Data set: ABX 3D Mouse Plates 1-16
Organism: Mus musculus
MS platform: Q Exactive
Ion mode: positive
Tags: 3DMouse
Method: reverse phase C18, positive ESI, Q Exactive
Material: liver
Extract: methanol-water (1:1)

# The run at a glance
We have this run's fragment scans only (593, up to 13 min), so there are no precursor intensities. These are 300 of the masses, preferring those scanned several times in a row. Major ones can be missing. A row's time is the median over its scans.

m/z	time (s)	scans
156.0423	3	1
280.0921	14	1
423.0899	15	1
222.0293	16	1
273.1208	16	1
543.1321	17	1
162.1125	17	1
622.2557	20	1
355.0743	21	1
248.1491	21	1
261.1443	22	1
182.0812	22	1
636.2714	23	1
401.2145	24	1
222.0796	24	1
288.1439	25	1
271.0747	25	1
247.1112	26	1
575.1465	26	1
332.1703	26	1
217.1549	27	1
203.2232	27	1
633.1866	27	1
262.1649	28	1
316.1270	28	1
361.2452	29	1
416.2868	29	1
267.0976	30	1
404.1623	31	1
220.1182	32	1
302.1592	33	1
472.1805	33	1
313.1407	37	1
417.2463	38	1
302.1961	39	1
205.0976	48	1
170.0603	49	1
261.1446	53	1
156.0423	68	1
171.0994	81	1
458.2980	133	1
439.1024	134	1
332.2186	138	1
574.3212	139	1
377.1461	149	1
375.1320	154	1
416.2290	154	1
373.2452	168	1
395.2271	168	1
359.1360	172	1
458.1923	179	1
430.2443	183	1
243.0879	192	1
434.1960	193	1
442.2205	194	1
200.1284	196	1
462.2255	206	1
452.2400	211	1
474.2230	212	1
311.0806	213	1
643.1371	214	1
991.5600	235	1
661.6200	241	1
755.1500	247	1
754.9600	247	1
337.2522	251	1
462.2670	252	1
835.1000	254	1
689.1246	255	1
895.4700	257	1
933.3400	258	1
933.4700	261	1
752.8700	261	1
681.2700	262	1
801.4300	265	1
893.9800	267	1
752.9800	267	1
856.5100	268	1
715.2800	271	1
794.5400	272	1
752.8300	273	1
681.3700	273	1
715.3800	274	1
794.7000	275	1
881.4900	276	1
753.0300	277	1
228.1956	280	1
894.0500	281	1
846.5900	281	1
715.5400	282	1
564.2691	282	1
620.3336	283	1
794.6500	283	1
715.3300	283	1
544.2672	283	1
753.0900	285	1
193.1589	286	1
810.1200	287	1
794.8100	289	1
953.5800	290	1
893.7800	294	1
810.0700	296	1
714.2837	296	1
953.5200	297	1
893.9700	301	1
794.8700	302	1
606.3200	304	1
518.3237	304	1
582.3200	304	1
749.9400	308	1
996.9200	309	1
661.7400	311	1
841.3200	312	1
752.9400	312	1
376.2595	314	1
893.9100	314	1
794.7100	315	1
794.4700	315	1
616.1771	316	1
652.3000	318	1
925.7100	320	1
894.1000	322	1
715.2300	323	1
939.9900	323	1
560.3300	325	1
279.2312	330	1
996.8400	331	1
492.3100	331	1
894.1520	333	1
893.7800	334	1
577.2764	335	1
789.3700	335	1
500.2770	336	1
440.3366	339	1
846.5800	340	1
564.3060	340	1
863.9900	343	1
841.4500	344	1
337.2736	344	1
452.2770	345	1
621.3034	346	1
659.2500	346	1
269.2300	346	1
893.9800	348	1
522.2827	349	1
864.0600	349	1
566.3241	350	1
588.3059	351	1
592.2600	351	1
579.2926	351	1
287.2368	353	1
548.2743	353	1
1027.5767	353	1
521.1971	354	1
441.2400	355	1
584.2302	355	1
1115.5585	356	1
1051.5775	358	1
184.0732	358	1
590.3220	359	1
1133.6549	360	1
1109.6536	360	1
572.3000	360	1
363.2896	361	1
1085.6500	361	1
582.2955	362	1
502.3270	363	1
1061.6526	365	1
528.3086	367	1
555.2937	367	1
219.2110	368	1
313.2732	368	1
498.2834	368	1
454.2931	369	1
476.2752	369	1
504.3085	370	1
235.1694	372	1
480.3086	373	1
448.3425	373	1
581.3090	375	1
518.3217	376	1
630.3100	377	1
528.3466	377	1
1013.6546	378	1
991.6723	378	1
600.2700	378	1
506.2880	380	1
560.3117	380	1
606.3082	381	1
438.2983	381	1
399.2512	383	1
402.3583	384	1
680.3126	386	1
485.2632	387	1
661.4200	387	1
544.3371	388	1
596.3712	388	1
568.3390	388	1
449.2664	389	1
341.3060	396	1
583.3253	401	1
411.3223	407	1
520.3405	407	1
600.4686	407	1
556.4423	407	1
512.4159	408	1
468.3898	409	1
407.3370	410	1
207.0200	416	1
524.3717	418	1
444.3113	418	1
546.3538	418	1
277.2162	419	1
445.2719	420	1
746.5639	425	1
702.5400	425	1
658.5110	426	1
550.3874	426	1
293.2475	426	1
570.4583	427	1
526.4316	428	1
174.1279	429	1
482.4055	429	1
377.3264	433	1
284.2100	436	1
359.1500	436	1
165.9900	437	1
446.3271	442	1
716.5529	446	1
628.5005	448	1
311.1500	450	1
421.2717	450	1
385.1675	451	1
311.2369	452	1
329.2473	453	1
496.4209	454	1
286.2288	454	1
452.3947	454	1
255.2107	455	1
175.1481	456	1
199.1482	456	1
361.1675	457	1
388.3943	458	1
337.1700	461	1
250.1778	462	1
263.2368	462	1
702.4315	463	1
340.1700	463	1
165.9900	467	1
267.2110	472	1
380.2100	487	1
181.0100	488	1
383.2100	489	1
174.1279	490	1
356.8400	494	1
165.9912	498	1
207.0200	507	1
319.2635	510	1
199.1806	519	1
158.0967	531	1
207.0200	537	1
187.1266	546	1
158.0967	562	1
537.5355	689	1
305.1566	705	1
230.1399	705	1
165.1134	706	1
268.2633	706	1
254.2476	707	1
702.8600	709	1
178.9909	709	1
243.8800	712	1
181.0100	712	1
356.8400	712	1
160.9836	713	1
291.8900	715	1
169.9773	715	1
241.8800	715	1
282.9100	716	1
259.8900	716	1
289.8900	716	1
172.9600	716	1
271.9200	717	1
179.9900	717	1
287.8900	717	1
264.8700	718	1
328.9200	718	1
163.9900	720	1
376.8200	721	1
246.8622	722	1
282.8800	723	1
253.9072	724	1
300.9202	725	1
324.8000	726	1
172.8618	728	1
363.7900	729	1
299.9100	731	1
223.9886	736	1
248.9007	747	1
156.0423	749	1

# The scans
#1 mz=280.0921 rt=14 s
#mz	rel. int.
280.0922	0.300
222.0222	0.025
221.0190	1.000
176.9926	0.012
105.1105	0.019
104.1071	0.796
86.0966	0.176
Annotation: Glycero-3-phosphocholine, C[N+](C)(C)CCOP(=O)([O-])OCC(O)CO; C8H20NO6P, [M+Na]+. No standard was run. Likely class: Glycerophospholipids.
Chance of each structure for C8H20NO6P [M+Na]+: Glycero-3-phosphocholine, C[N+](C)(C)CCOP(=O)([O-])OCC(O)CO (0.98); other (0.02)
Peak formulas, by exact mass: 280.0922: C8H20NNaO6P+ (precursor); 221.0190: C5H11NaO6P+ from *CCOP(=O)([O-])OCC(O)CO; 104.1071: C5H14NO+ choline; 86.0966: C5H12N+ loss of C3H8NaO6P

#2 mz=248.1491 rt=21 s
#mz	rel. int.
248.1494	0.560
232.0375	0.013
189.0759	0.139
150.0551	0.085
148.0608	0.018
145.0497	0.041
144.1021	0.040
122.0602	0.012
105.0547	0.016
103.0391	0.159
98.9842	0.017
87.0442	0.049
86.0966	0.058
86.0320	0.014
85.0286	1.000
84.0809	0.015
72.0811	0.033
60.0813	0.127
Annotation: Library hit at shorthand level: CAR 4:0;O | C11H21NO5 | [M+H]+.
Peak formulas, by exact mass: 248.1494: C11H22NO5+ (precursor); 189.0759: C8H13O5+ loss of C3H9N; 144.1021: C7H14NO2+ loss of C4H8O3; 103.0391: C4H7O3+ loss of C7H15NO2; 85.0286: C4H5O2+ loss of C7H17NO3; 60.0813: C3H10N+ loss of C8H12O5

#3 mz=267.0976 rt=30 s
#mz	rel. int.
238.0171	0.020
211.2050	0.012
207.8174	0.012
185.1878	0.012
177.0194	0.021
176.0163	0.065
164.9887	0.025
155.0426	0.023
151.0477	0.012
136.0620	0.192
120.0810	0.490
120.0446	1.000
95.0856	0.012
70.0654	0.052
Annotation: Aminobenzoyl-glutamate, Nc1ccc(C(=O)NC(CCC(=O)O)C(=O)O)cc1; C12H14N2O5, [M+H]+. No standard was run.
Chance of each structure for C12H14N2O5 [M+H]+: Aminobenzoyl-glutamate, Nc1ccc(C(=O)NC(CCC(=O)O)C(=O)O)cc1 (0.96); other (0.04)
Peak formulas, by exact mass: 120.0810: C8H10N+ loss of C4H5NO5; 120.0446: C7H6NO+ from *C(=O)c1ccc(N)cc1; 70.0654: C4H8N+ loss of C8H7NO5

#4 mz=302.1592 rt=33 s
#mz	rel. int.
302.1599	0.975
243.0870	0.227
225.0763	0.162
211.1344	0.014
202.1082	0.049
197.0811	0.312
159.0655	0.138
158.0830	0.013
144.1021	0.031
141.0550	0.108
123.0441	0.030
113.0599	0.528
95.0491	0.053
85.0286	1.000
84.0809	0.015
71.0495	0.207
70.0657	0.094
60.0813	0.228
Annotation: Fragments are those of a acylcarnitine. Mass fits CAR 7:2;O2, C14H23NO6, as [M+H]+.
Peak formulas, by exact mass: 302.1599: C14H24NO6+ (precursor); 243.0870: C11H15O6+ loss of C3H9N; 225.0763: C11H13O5+; 202.1082: C9H16NO4+ loss of C5H8O2; 197.0811: C10H13O4+ loss of C4H11NO2; 159.0655: C7H11O4+ loss of C7H13NO2; 141.0550: C7H9O3+ loss of C7H15NO3; 113.0599: C6H9O2+ loss of C8H15NO4; 95.0491: C6H7O+; 85.0286: C4H5O2+; 71.0495: C4H7O+; 70.0657: C4H8N+; 60.0813: C3H10N+

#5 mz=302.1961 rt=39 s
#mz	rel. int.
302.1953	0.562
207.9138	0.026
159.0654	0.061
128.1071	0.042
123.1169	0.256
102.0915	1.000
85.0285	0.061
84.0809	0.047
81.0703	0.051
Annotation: Tentatively CC1(C)CC(OC(=O)CCC(=O)O)CC(C)(C)N1CCO (C15H27NO5, [M+H]+).
Chance of each structure for C15H27NO5 [M+H]+: CC1(C)CC(OC(=O)CCC(=O)O)CC(C)(C)N1CCO (0.65); CC1(C)CC(O)CC(C)(C)N1CCOC(=O)CCC(=O)O (0.05); CCON1C(C)(C)CC(OC(=O)CCC(=O)O)CC1(C)C (0.04); CC(O)N1C(C)(C)CC(OC(=O)CCC(=O)O)CC1(C)C (0.03); other (0.23)
Peak formulas, by exact mass: 302.1953: C15H28NO5+ (precursor); 159.0654: C7H11O4+ loss of C8H17NO; 128.1071: C7H14NO+ loss of C8H14O4; 123.1169: C9H15+ loss of C6H13NO5; 102.0915: C5H12NO+; 85.0285: C4H5O2+; 84.0809: C5H10N+; 81.0703: C6H9+

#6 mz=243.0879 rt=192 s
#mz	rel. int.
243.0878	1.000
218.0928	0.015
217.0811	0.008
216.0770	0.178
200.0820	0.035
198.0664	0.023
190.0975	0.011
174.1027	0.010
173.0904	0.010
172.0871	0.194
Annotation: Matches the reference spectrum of lumichrome. Formula C12H10N4O2, ion [M+H]+, structure Cc1cc2nc3[nH]c(=O)[nH]c(=O)c3nc2cc1C.
Peak formulas, by exact mass: 243.0878: C12H11N4O2+ (precursor); 216.0770: C11H10N3O2+ loss of HCN; 200.0820: C11H10N3O+ loss of HNCO; 198.0664: C11H8N3O+ loss of CH3NO; 172.0871: C10H10N3+ loss of C2HNO2

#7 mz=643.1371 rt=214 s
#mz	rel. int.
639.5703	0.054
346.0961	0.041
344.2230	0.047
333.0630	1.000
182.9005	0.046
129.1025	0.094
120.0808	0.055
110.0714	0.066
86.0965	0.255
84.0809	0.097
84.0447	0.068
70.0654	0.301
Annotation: Likely Sulfadimethoxine, COc1cc(NS(=O)(=O)c2ccc(N)cc2)nc(OC)n1 (C12H14N4O4S, [2M+Na]+). This ion alone may not settle the call.
Peak formulas, by exact mass: 129.1025: C6H13N2O+; 120.0808: C8H10N+; 110.0714: C5H8N3+; 86.0965: C5H12N+; 84.0809: C5H10N+; 84.0447: C4H6NO+; 70.0654: C4H8N+

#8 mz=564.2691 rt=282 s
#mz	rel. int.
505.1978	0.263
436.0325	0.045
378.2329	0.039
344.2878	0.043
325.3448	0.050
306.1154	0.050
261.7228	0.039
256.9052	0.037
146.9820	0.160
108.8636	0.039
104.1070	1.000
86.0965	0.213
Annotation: Tentatively the lipid PC 16:0;O (C24H48NO9P, [M+K]+).
Peak formulas, by exact mass: 505.1978: C21H39KO9P+ loss of C3H9N; 104.1070: C5H14NO+; 86.0965: C5H12N+

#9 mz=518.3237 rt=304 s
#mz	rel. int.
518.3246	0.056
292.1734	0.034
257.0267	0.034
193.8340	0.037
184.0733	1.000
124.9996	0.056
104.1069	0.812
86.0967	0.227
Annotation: Lipid: LPC 18:3 (C26H48NO7P, [M+H]+).
Peak formulas, by exact mass: 518.3246: C26H49NO7P+ (precursor); 184.0733: C5H15NO4P+; 124.9996: C2H6O4P+; 104.1069: C5H14NO+; 86.0967: C5H12N+

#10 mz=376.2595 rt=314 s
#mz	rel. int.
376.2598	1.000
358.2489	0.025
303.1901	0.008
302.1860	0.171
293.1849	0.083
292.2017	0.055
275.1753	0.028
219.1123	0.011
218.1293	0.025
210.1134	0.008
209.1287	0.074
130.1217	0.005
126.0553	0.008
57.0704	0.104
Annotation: Likely CC(C)(C)C(=O)Nc1cc(NC(=O)C(C)(C)C)cc(NC(=O)C(C)(C)C)c1 (C21H33N3O3, [M+H]+). Likely class: Benzene and substituted derivatives.
Chance of each structure for C21H33N3O3 [M+H]+: CC(C)(C)C(=O)Nc1cc(NC(=O)C(C)(C)C)cc(NC(=O)C(C)(C)C)c1 (0.76); other (0.24)
Peak formulas, by exact mass: 376.2598: C21H34N3O3+ (precursor); 358.2489: C21H32N3O2+ loss of H2O; 302.1860: C17H24N3O2+ loss of C4H10O; 292.2017: C16H26N3O2+ from *Nc1cc(NC(=O)C(C)(C)C)cc(NC(=O)C(C)(C)C)c1; 275.1753: C16H23N2O2+ from *c1cc(NC(=O)C(C)(C)C)cc(NC(=O)C(C)(C)C)c1; 219.1123: C12H15N2O2+ loss of C9H19NO; 218.1293: C12H16N3O+ loss of C9H18O2; 210.1134: C11H16NO3+ loss of C10H18N2; 209.1287: C11H17N2O2+ loss of C10H17NO; 126.0553: C6H8NO2+; 57.0704: C4H9+ from *C(C)(C)C

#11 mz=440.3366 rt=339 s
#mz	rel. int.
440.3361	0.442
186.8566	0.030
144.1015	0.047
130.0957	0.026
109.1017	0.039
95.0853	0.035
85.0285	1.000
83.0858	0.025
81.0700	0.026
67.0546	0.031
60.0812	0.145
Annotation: Fragments are those of a acylcarnitine. Mass fits CAR 18:2;O, C25H45NO5, as [M+H]+.
Peak formulas, by exact mass: 440.3361: C25H46NO5+ (precursor); 144.1015: C7H14NO2+; 85.0285: C4H5O2+; 60.0812: C3H10N+

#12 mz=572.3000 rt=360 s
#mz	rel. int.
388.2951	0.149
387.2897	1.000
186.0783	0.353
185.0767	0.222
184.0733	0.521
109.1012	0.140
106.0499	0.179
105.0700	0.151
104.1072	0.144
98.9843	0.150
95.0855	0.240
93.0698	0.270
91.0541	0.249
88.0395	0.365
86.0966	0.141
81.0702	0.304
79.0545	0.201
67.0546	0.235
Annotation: Tentatively the lipid LPS 22:5 (C28H46NO9P, [M+H]+).
Peak formulas, by exact mass: 387.2897: C25H39O3+ loss of C3H8NO6P; 184.0733: C5H15NO4P+; 109.1012: C8H13+; 106.0499: C3H8NO3+; 105.0700: C8H9+; 104.1072: C5H14NO+; 98.9843: H4O4P+; 95.0855: C7H11+; 93.0698: C7H9+; 91.0541: C7H7+; 88.0395: C3H6NO2+; 86.0966: C5H12N+; 81.0702: C6H9+; 79.0545: C6H7+; 67.0546: C5H7+

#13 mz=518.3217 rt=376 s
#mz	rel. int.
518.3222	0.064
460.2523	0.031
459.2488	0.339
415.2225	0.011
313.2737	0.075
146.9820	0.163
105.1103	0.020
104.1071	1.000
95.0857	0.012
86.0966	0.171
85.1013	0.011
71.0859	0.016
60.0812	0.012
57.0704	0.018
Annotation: LPC 16:0, C24H50NO7P, [M+Na]+ (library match).
Peak formulas, by exact mass: 518.3222: C24H50NNaO7P+ (precursor); 459.2488: C21H41NaO7P+ loss of C3H9N; 415.2225: C19H37NaO6P+ loss of C5H13NO; 313.2737: C19H37O3+; 146.9820: C2H5NaO4P+; 104.1071: C5H14NO+; 95.0857: C7H11+; 86.0966: C5H12N+; 71.0859: C5H11+; 60.0812: C3H10N+; 57.0704: C4H9+

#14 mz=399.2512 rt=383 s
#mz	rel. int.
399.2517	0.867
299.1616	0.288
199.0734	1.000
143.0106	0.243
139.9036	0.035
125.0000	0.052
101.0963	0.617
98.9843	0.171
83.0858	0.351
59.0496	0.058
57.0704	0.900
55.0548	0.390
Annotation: Tri(butoxyethyl)phosphate, CCCCOCCOP(=O)(OCCOCCCC)OCCOCCCC; C18H39O7P, [M+H]+. No standard was run. Likely class: Organic phosphoric acids and derivatives.
Chance of each structure for C18H39O7P [M+H]+: Tri(butoxyethyl)phosphate, CCCCOCCOP(=O)(OCCOCCCC)OCCOCCCC (0.97); other (0.03)
Peak formulas, by exact mass: 399.2517: C18H40O7P+ (precursor); 299.1616: C12H28O6P+ from *OP(=O)(OCCOCCCC)OCCOCCCC; 199.0734: C6H16O5P+; 143.0106: C2H8O5P+; 125.0000: C2H6O4P+; 101.0963: C6H13O+ from *CCOCCCC; 98.9843: H4O4P+; 83.0858: C6H11+; 59.0496: C3H7O+; 57.0704: C4H9+ from *CCCC; 55.0548: C4H7+

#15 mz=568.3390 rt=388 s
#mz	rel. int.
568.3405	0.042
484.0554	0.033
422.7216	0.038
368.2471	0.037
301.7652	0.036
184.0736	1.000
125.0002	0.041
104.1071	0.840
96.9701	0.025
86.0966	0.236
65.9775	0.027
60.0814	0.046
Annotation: Lipid: LPC 22:6 (C30H50NO7P, [M+H]+).
Peak formulas, by exact mass: 568.3405: C30H51NO7P+ (precursor); 184.0736: C5H15NO4P+; 125.0002: C2H6O4P+; 104.1071: C5H14NO+; 86.0966: C5H12N+; 60.0814: C3H10N+

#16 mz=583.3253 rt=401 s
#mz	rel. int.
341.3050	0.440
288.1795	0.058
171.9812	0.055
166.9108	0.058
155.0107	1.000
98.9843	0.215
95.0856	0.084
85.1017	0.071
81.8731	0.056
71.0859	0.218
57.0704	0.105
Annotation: Probably LPI 18:0, C27H53O12P, as [M+H-H2O]+.
Peak formulas, by exact mass: 341.3050: C21H41O3+; 155.0107: C3H8O5P+; 98.9843: H4O4P+; 95.0856: C7H11+; 85.1017: C6H13+; 71.0859: C5H11+; 57.0704: C4H9+

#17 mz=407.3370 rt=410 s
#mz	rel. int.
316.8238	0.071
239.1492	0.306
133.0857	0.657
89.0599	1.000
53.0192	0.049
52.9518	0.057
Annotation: [M+H]+ of C22H46O6; probably Laureth-5, CCCCCCCCCCCCOCCOCCOCCOCCOCCO or a near isomer. Likely class: Organooxygen compounds.
Peak formulas, by exact mass: 239.1492: C10H23O6+ loss of C12H24

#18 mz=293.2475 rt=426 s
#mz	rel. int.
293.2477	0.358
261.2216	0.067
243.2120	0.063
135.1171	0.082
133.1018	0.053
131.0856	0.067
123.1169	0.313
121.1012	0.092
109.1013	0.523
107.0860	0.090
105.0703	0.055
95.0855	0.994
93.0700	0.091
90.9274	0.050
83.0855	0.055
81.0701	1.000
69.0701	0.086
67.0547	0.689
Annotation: Tentatively the lipid FA 18:3 methyl ester (C19H32O2, [M+H]+).
Peak formulas, by exact mass: 293.2477: C19H33O2+ (precursor); 261.2216: C18H29O+ loss of CH4O; 243.2120: C18H27+; 135.1171: C10H15+ loss of C9H18O2; 133.1018: C10H13+ loss of C9H20O2; 131.0856: C10H11+; 123.1169: C9H15+ loss of C10H18O2; 121.1012: C9H13+ loss of C10H20O2; 109.1013: C8H13+ loss of C11H20O2; 107.0860: C8H11+ loss of C11H22O2; 105.0703: C8H9+ loss of C11H24O2; 95.0855: C7H11+ loss of C12H22O2; 93.0700: C7H9+; 83.0855: C6H11+; 81.0701: C6H9+; 69.0701: C5H9+; 67.0547: C5H7+

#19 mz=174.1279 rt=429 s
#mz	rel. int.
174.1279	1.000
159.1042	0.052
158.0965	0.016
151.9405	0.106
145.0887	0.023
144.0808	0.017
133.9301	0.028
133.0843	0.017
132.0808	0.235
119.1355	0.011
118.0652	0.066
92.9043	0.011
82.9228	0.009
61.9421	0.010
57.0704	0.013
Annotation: Likely 2,2,4-Trimethyl-1,2-dihydroquinoline, CC1=CC(C)(C)Nc2ccccc21 (C12H15N, [M+H]+).
Chance of each structure for C12H15N [M+H]+: 2,2,4-Trimethyl-1,2-dihydroquinoline, CC1=CC(C)(C)Nc2ccccc21 (0.80); other (0.20)
Peak formulas, by exact mass: 174.1279: C12H16N+ (precursor); 159.1042: C11H13N+•; 158.0965: C11H12N+ loss of CH4; 144.0808: C10H10N+ loss of C2H6; 132.0808: C9H10N+ loss of C3H6; 118.0652: C8H8N+ loss of C4H8; 57.0704: C4H9+ loss of C8H7N

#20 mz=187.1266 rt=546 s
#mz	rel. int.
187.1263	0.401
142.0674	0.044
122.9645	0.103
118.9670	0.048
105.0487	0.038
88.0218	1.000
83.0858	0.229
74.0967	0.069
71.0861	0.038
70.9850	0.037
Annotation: Tentatively 3-cyclohexyl-1,1-dimethylthiourea, CN(C)C(=S)NC1CCCCC1 (C9H18N2S, [M+H]+).
Chance of each structure for C9H18N2S [M+H]+: 3-cyclohexyl-1,1-dimethylthiourea, CN(C)C(=S)NC1CCCCC1 (0.62); other (0.38)
Peak formulas, by exact mass: 187.1263: C9H19N2S+ (precursor); 88.0218: C3H6NS+ loss of C6H13N; 83.0858: C6H11+ loss of C3H8N2S; 74.0967: C4H12N+ loss of C5H7NS

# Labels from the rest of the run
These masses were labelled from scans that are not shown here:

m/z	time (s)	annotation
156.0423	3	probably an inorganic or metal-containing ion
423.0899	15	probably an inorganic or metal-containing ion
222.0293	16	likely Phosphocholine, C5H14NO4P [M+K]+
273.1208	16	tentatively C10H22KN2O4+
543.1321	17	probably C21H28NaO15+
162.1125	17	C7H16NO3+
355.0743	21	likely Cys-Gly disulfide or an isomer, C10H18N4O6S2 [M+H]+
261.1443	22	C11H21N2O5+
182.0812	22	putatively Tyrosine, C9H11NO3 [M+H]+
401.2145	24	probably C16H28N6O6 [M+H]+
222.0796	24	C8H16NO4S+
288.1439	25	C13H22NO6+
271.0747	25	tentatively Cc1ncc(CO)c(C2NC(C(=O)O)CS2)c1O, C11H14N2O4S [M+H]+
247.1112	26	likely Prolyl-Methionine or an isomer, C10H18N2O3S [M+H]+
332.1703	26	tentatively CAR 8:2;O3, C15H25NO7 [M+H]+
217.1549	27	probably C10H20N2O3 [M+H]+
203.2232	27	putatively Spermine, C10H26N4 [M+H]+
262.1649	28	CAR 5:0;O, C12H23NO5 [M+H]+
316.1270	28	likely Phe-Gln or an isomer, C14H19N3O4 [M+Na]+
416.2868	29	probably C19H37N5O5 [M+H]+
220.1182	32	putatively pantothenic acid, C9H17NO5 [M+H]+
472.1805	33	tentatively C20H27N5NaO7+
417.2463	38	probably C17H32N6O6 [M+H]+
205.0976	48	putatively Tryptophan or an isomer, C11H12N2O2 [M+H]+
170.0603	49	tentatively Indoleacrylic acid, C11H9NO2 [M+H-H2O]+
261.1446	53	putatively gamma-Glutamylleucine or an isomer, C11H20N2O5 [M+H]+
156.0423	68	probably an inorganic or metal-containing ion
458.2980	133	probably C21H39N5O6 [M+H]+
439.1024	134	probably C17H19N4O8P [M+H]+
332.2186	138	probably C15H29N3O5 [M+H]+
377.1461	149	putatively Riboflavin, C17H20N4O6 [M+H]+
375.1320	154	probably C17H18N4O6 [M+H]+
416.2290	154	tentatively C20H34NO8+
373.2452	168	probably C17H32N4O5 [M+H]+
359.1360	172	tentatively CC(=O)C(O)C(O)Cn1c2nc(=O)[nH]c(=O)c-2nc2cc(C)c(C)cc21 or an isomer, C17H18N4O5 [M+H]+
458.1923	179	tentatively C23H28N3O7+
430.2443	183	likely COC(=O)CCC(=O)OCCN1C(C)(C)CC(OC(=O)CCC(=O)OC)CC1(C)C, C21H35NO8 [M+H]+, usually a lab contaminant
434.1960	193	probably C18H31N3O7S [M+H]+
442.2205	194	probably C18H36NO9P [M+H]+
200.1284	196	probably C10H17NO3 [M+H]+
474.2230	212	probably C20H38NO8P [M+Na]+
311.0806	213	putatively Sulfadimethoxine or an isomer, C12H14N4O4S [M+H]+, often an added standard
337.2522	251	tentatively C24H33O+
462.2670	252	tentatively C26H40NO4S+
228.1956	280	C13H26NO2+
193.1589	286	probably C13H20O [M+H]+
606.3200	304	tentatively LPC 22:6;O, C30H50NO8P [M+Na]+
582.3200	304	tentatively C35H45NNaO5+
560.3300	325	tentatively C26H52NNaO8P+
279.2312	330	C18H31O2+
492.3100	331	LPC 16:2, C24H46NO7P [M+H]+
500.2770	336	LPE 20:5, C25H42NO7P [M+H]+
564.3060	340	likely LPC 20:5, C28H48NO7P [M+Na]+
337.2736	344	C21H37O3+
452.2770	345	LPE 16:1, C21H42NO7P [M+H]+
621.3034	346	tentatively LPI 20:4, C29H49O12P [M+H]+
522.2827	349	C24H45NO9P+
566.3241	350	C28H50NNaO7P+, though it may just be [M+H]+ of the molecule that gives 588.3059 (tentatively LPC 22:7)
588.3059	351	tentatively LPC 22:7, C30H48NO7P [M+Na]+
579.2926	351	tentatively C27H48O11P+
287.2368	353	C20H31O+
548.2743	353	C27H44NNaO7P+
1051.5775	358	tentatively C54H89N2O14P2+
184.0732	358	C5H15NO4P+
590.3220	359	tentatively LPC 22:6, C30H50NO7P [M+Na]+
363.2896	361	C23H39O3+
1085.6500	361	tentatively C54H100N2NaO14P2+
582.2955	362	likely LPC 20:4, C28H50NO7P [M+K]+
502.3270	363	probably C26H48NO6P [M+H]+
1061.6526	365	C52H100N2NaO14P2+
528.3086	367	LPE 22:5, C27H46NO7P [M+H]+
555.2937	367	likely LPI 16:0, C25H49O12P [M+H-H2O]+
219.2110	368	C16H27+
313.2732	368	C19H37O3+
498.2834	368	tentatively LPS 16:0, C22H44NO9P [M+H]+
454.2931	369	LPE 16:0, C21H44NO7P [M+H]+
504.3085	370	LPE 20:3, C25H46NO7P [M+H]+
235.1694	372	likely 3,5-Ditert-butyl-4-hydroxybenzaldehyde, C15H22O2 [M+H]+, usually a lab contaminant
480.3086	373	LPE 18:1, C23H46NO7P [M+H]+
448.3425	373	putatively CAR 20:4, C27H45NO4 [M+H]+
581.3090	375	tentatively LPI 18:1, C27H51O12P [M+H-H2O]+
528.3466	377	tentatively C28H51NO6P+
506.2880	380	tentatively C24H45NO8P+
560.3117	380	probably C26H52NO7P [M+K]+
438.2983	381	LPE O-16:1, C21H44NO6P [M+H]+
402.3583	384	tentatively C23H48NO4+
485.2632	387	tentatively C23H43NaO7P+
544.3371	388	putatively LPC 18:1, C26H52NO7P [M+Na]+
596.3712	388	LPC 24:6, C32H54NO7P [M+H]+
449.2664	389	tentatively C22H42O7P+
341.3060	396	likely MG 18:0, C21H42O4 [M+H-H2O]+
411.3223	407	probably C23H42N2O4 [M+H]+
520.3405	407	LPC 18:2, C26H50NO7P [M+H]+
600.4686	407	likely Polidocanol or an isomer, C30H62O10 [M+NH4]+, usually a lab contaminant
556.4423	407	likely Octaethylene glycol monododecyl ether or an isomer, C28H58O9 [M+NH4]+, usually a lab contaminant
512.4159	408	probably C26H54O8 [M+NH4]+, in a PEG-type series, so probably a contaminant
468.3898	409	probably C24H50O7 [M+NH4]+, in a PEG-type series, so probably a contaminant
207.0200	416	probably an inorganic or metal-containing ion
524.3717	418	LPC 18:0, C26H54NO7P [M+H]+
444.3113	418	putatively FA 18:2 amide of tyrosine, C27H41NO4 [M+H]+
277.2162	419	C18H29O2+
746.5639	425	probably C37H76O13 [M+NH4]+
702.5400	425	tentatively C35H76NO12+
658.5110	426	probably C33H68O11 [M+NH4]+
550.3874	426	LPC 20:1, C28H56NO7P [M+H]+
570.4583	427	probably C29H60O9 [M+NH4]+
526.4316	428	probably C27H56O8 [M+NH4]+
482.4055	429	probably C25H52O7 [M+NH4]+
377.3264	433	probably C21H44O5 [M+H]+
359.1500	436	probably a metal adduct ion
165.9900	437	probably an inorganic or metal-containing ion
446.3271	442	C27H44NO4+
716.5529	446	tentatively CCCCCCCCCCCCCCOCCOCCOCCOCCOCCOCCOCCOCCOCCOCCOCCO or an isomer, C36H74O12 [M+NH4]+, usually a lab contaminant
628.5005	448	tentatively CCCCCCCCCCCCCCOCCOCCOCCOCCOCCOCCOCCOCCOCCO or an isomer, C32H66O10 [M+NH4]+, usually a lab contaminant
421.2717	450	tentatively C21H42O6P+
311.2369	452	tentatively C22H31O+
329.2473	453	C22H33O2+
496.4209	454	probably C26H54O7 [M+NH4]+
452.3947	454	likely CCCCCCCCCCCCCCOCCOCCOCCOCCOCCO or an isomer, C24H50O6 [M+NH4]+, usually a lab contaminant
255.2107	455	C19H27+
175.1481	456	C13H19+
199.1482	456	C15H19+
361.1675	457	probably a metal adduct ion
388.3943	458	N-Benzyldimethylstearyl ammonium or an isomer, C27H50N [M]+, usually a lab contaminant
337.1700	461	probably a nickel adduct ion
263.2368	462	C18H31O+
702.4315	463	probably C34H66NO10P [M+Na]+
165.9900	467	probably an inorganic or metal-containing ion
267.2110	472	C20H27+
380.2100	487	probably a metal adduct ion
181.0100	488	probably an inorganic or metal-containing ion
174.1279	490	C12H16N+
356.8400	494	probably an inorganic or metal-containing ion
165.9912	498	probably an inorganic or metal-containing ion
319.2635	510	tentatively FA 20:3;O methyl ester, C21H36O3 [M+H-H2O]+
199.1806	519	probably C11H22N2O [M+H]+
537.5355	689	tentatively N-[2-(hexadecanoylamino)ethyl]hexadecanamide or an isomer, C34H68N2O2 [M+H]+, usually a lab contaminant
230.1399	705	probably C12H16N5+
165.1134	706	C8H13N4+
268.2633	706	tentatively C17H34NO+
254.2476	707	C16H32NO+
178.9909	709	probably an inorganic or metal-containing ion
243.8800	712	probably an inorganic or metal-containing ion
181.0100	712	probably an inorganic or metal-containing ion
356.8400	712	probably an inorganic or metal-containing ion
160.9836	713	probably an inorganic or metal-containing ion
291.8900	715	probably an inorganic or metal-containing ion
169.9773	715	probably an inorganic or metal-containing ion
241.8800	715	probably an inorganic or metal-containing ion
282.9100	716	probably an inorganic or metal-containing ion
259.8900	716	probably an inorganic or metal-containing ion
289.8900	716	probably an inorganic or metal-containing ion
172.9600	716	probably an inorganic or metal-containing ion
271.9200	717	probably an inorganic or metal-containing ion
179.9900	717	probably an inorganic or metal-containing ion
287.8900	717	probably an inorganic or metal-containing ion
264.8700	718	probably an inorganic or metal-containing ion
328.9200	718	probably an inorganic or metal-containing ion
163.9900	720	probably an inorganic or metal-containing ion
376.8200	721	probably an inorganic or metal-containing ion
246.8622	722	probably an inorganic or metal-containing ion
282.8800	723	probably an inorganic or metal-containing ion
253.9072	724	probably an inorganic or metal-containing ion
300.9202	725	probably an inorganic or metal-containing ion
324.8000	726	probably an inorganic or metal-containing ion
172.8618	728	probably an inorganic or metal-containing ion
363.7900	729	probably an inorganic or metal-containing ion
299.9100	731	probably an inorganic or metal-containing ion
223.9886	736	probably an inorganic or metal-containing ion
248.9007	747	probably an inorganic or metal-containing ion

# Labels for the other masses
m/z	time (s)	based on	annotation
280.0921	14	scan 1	Glycero-3-phosphocholine, C8H20NO6P [M+Na]+
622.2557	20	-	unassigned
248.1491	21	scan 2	putatively CAR 4:0;O, C11H21NO5 [M+H]+
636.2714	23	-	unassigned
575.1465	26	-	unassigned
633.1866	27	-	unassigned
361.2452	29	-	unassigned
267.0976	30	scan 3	Aminobenzoyl-glutamate, C12H14N2O5 [M+H]+
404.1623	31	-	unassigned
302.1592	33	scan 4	CAR 7:2;O2, C14H23NO6 [M+H]+
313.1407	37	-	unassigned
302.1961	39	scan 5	tentatively CC1(C)CC(OC(=O)CCC(=O)O)CC(C)(C)N1CCO, C15H27NO5 [M+H]+, usually a lab contaminant
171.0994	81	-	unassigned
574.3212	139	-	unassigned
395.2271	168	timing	probably [M+Na]+ of the molecule that gives 373.2452 (C17H32N4O5)
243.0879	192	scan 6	putatively lumichrome, C12H10N4O2 [M+H]+
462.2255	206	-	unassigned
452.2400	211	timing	probably [M+H]+ of the molecule that gives 474.2230 (C20H38NO8P)
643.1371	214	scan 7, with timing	probably [2M+Na]+ of the molecule that gives 311.0806 (putatively Sulfadimethoxine or an isomer), often an added standard
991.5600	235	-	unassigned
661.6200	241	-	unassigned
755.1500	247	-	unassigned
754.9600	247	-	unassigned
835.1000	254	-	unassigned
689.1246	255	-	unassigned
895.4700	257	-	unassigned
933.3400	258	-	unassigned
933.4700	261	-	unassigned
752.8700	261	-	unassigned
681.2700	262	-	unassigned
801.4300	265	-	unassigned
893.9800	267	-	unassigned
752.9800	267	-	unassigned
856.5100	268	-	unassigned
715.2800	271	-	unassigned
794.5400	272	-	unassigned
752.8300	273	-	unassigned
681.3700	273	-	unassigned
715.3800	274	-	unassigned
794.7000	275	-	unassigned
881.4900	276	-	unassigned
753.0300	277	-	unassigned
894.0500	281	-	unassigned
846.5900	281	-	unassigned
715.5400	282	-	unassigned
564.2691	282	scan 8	tentatively PC 16:0;O, C24H48NO9P [M+K]+
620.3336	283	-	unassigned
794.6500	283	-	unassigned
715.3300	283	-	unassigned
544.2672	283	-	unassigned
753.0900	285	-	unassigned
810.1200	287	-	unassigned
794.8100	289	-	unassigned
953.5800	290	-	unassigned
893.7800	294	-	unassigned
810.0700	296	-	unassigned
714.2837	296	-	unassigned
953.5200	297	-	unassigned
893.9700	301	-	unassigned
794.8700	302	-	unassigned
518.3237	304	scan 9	LPC 18:3, C26H48NO7P [M+H]+
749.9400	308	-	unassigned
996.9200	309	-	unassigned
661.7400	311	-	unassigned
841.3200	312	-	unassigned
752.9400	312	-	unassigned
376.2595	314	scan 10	likely CC(C)(C)C(=O)Nc1cc(NC(=O)C(C)(C)C)cc(NC(=O)C(C)(C)C)c1, C21H33N3O3 [M+H]+, usually a lab contaminant
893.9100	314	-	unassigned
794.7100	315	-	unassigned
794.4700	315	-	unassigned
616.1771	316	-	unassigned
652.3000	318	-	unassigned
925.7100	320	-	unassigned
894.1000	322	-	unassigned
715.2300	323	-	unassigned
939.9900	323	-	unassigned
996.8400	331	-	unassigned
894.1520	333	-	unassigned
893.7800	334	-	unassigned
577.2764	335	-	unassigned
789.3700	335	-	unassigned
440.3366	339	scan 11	CAR 18:2;O, C25H45NO5 [M+H]+
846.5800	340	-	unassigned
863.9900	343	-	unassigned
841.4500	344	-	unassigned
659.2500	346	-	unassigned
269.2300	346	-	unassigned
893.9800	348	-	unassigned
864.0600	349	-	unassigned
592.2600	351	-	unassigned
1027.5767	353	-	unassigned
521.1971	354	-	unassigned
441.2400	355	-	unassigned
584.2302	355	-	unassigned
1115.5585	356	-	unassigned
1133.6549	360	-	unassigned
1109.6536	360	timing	probably [2M+Na]+ of the molecule that gives 582.2955 (likely LPC 20:4)
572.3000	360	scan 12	tentatively LPS 22:5, C28H46NO9P [M+H]+
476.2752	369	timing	probably [M+Na]+ of the molecule that gives 454.2931 (LPE 16:0)
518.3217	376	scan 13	putatively LPC 16:0, C24H50NO7P [M+Na]+
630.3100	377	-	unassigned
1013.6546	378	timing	probably [2M+Na]+ of the molecule that gives 518.3217 (putatively LPC 16:0)
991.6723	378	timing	probably [2M+H]+ of the molecule that gives 518.3217 (putatively LPC 16:0)
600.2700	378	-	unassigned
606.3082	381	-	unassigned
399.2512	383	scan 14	Tri(butoxyethyl)phosphate, C18H39O7P [M+H]+, usually a lab contaminant
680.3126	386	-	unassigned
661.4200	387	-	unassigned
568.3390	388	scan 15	LPC 22:6, C30H50NO7P [M+H]+
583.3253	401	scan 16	likely LPI 18:0, C27H53O12P [M+H-H2O]+
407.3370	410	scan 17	likely Laureth-5 or an isomer, C22H46O6 [M+H]+, usually a lab contaminant
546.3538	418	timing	probably [M+Na]+ of the molecule that gives 524.3717 (LPC 18:0)
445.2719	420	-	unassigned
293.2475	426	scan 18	tentatively FA 18:3 methyl ester, C19H32O2 [M+H]+
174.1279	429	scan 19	likely 2,2,4-Trimethyl-1,2-dihydroquinoline, C12H15N [M+H]+, usually a lab contaminant
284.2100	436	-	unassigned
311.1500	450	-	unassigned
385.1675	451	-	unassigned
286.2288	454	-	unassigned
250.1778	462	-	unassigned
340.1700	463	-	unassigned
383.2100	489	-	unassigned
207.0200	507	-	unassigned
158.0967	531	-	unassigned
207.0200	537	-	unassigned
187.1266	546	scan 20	tentatively 3-cyclohexyl-1,1-dimethylthiourea, C9H18N2S [M+H]+
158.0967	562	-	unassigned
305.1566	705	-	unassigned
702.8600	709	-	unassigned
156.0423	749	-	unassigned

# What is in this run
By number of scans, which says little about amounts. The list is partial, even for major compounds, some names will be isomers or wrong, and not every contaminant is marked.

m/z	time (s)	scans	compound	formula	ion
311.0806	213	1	putatively Sulfadimethoxine or an isomer, often an added standard	C12H14N4O4S	[M+H]+
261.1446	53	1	putatively gamma-Glutamylleucine or an isomer	C11H20N2O5	[M+H]+
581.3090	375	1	tentatively LPI 18:1	C27H51O12P	[M+H-H2O]+
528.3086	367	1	LPE 22:5	C27H46NO7P	[M+H]+
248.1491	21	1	putatively CAR 4:0;O	C11H21NO5	[M+H]+
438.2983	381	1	LPE O-16:1	C21H44NO6P	[M+H]+
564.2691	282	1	tentatively PC 16:0;O	C24H48NO9P	[M+K]+
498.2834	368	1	tentatively LPS 16:0	C22H44NO9P	[M+H]+
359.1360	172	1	tentatively CC(=O)C(O)C(O)Cn1c2nc(=O)[nH]c(=O)c-2nc2cc(C)c(C)cc21 or an isomer	C17H18N4O5	[M+H]+
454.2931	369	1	LPE 16:0	C21H44NO7P	[M+H]+
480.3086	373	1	LPE 18:1	C23H46NO7P	[M+H]+
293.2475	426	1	tentatively FA 18:3 methyl ester	C19H32O2	[M+H]+
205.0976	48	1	putatively Tryptophan or an isomer	C11H12N2O2	[M+H]+
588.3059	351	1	tentatively LPC 22:7	C30H48NO7P	[M+Na]+
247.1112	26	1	likely Prolyl-Methionine or an isomer	C10H18N2O3S	[M+H]+
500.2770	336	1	LPE 20:5	C25H42NO7P	[M+H]+
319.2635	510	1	tentatively FA 20:3;O methyl ester	C21H36O3	[M+H-H2O]+
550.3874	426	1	LPC 20:1	C28H56NO7P	[M+H]+
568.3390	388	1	LPC 22:6	C30H50NO7P	[M+H]+
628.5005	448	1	tentatively CCCCCCCCCCCCCCOCCOCCOCCOCCOCCOCCOCCOCCOCCO or an isomer, usually a lab contaminant	C32H66O10	[M+NH4]+
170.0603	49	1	tentatively Indoleacrylic acid	C11H9NO2	[M+H-H2O]+
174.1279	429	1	likely 2,2,4-Trimethyl-1,2-dihydroquinoline, usually a lab contaminant	C12H15N	[M+H]+
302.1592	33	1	CAR 7:2;O2	C14H23NO6	[M+H]+
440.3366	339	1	CAR 18:2;O	C25H45NO5	[M+H]+
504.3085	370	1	LPE 20:3	C25H46NO7P	[M+H]+
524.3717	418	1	LPC 18:0	C26H54NO7P	[M+H]+
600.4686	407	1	likely Polidocanol or an isomer, usually a lab contaminant	C30H62O10	[M+NH4]+
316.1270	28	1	likely Phe-Gln or an isomer	C14H19N3O4	[M+Na]+
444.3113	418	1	putatively FA 18:2 amide of tyrosine	C27H41NO4	[M+H]+
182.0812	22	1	putatively Tyrosine	C9H11NO3	[M+H]+
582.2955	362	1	likely LPC 20:4	C28H50NO7P	[M+K]+
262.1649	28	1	CAR 5:0;O	C12H23NO5	[M+H]+
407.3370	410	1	likely Laureth-5 or an isomer, usually a lab contaminant	C22H46O6	[M+H]+
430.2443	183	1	likely COC(=O)CCC(=O)OCCN1C(C)(C)CC(OC(=O)CCC(=O)OC)CC1(C)C, usually a lab contaminant	C21H35NO8	[M+H]+
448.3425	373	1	putatively CAR 20:4	C27H45NO4	[M+H]+
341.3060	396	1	likely MG 18:0	C21H42O4	[M+H-H2O]+
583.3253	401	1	likely LPI 18:0	C27H53O12P	[M+H-H2O]+
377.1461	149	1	putatively Riboflavin	C17H20N4O6	[M+H]+
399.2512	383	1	Tri(butoxyethyl)phosphate, usually a lab contaminant	C18H39O7P	[M+H]+
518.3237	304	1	LPC 18:3	C26H48NO7P	[M+H]+
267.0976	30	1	Aminobenzoyl-glutamate	C12H14N2O5	[M+H]+
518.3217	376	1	putatively LPC 16:0	C24H50NO7P	[M+Na]+
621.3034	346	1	tentatively LPI 20:4	C29H49O12P	[M+H]+
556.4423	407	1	likely Octaethylene glycol monododecyl ether or an isomer, usually a lab contaminant	C28H58O9	[M+NH4]+
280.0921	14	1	Glycero-3-phosphocholine	C8H20NO6P	[M+Na]+
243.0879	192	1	putatively lumichrome	C12H10N4O2	[M+H]+
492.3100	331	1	LPC 16:2	C24H46NO7P	[M+H]+
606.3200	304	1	tentatively LPC 22:6;O	C30H50NO8P	[M+Na]+
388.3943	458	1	N-Benzyldimethylstearyl ammonium or an isomer, usually a lab contaminant	C27H50N	[M]+
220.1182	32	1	putatively pantothenic acid	C9H17NO5	[M+H]+
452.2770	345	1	LPE 16:1	C21H42NO7P	[M+H]+
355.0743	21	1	likely Cys-Gly disulfide or an isomer	C10H18N4O6S2	[M+H]+
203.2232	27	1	putatively Spermine	C10H26N4	[M+H]+
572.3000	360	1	tentatively LPS 22:5	C28H46NO9P	[M+H]+
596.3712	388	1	LPC 24:6	C32H54NO7P	[M+H]+
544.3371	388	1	putatively LPC 18:1	C26H52NO7P	[M+Na]+
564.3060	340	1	likely LPC 20:5	C28H48NO7P	[M+Na]+
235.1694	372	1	likely 3,5-Ditert-butyl-4-hydroxybenzaldehyde, usually a lab contaminant	C15H22O2	[M+H]+
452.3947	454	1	likely CCCCCCCCCCCCCCOCCOCCOCCOCCOCCO or an isomer, usually a lab contaminant	C24H50O6	[M+NH4]+
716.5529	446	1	tentatively CCCCCCCCCCCCCCOCCOCCOCCOCCOCCOCCOCCOCCOCCOCCOCCO or an isomer, usually a lab contaminant	C36H74O12	[M+NH4]+
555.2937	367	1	likely LPI 16:0	C25H49O12P	[M+H-H2O]+
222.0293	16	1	likely Phosphocholine	C5H14NO4P	[M+K]+
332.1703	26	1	tentatively CAR 8:2;O3	C15H25NO7	[M+H]+
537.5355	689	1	tentatively N-[2-(hexadecanoylamino)ethyl]hexadecanamide or an isomer, usually a lab contaminant	C34H68N2O2	[M+H]+
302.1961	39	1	tentatively CC1(C)CC(OC(=O)CCC(=O)O)CC(C)(C)N1CCO, usually a lab contaminant	C15H27NO5	[M+H]+
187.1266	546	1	tentatively 3-cyclohexyl-1,1-dimethylthiourea	C9H18N2S	[M+H]+
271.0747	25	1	tentatively Cc1ncc(CO)c(C2NC(C(=O)O)CS2)c1O	C11H14N2O4S	[M+H]+
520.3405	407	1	LPC 18:2	C26H50NO7P	[M+H]+
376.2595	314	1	likely CC(C)(C)C(=O)Nc1cc(NC(=O)C(C)(C)C)cc(NC(=O)C(C)(C)C)c1, usually a lab contaminant	C21H33N3O3	[M+H]+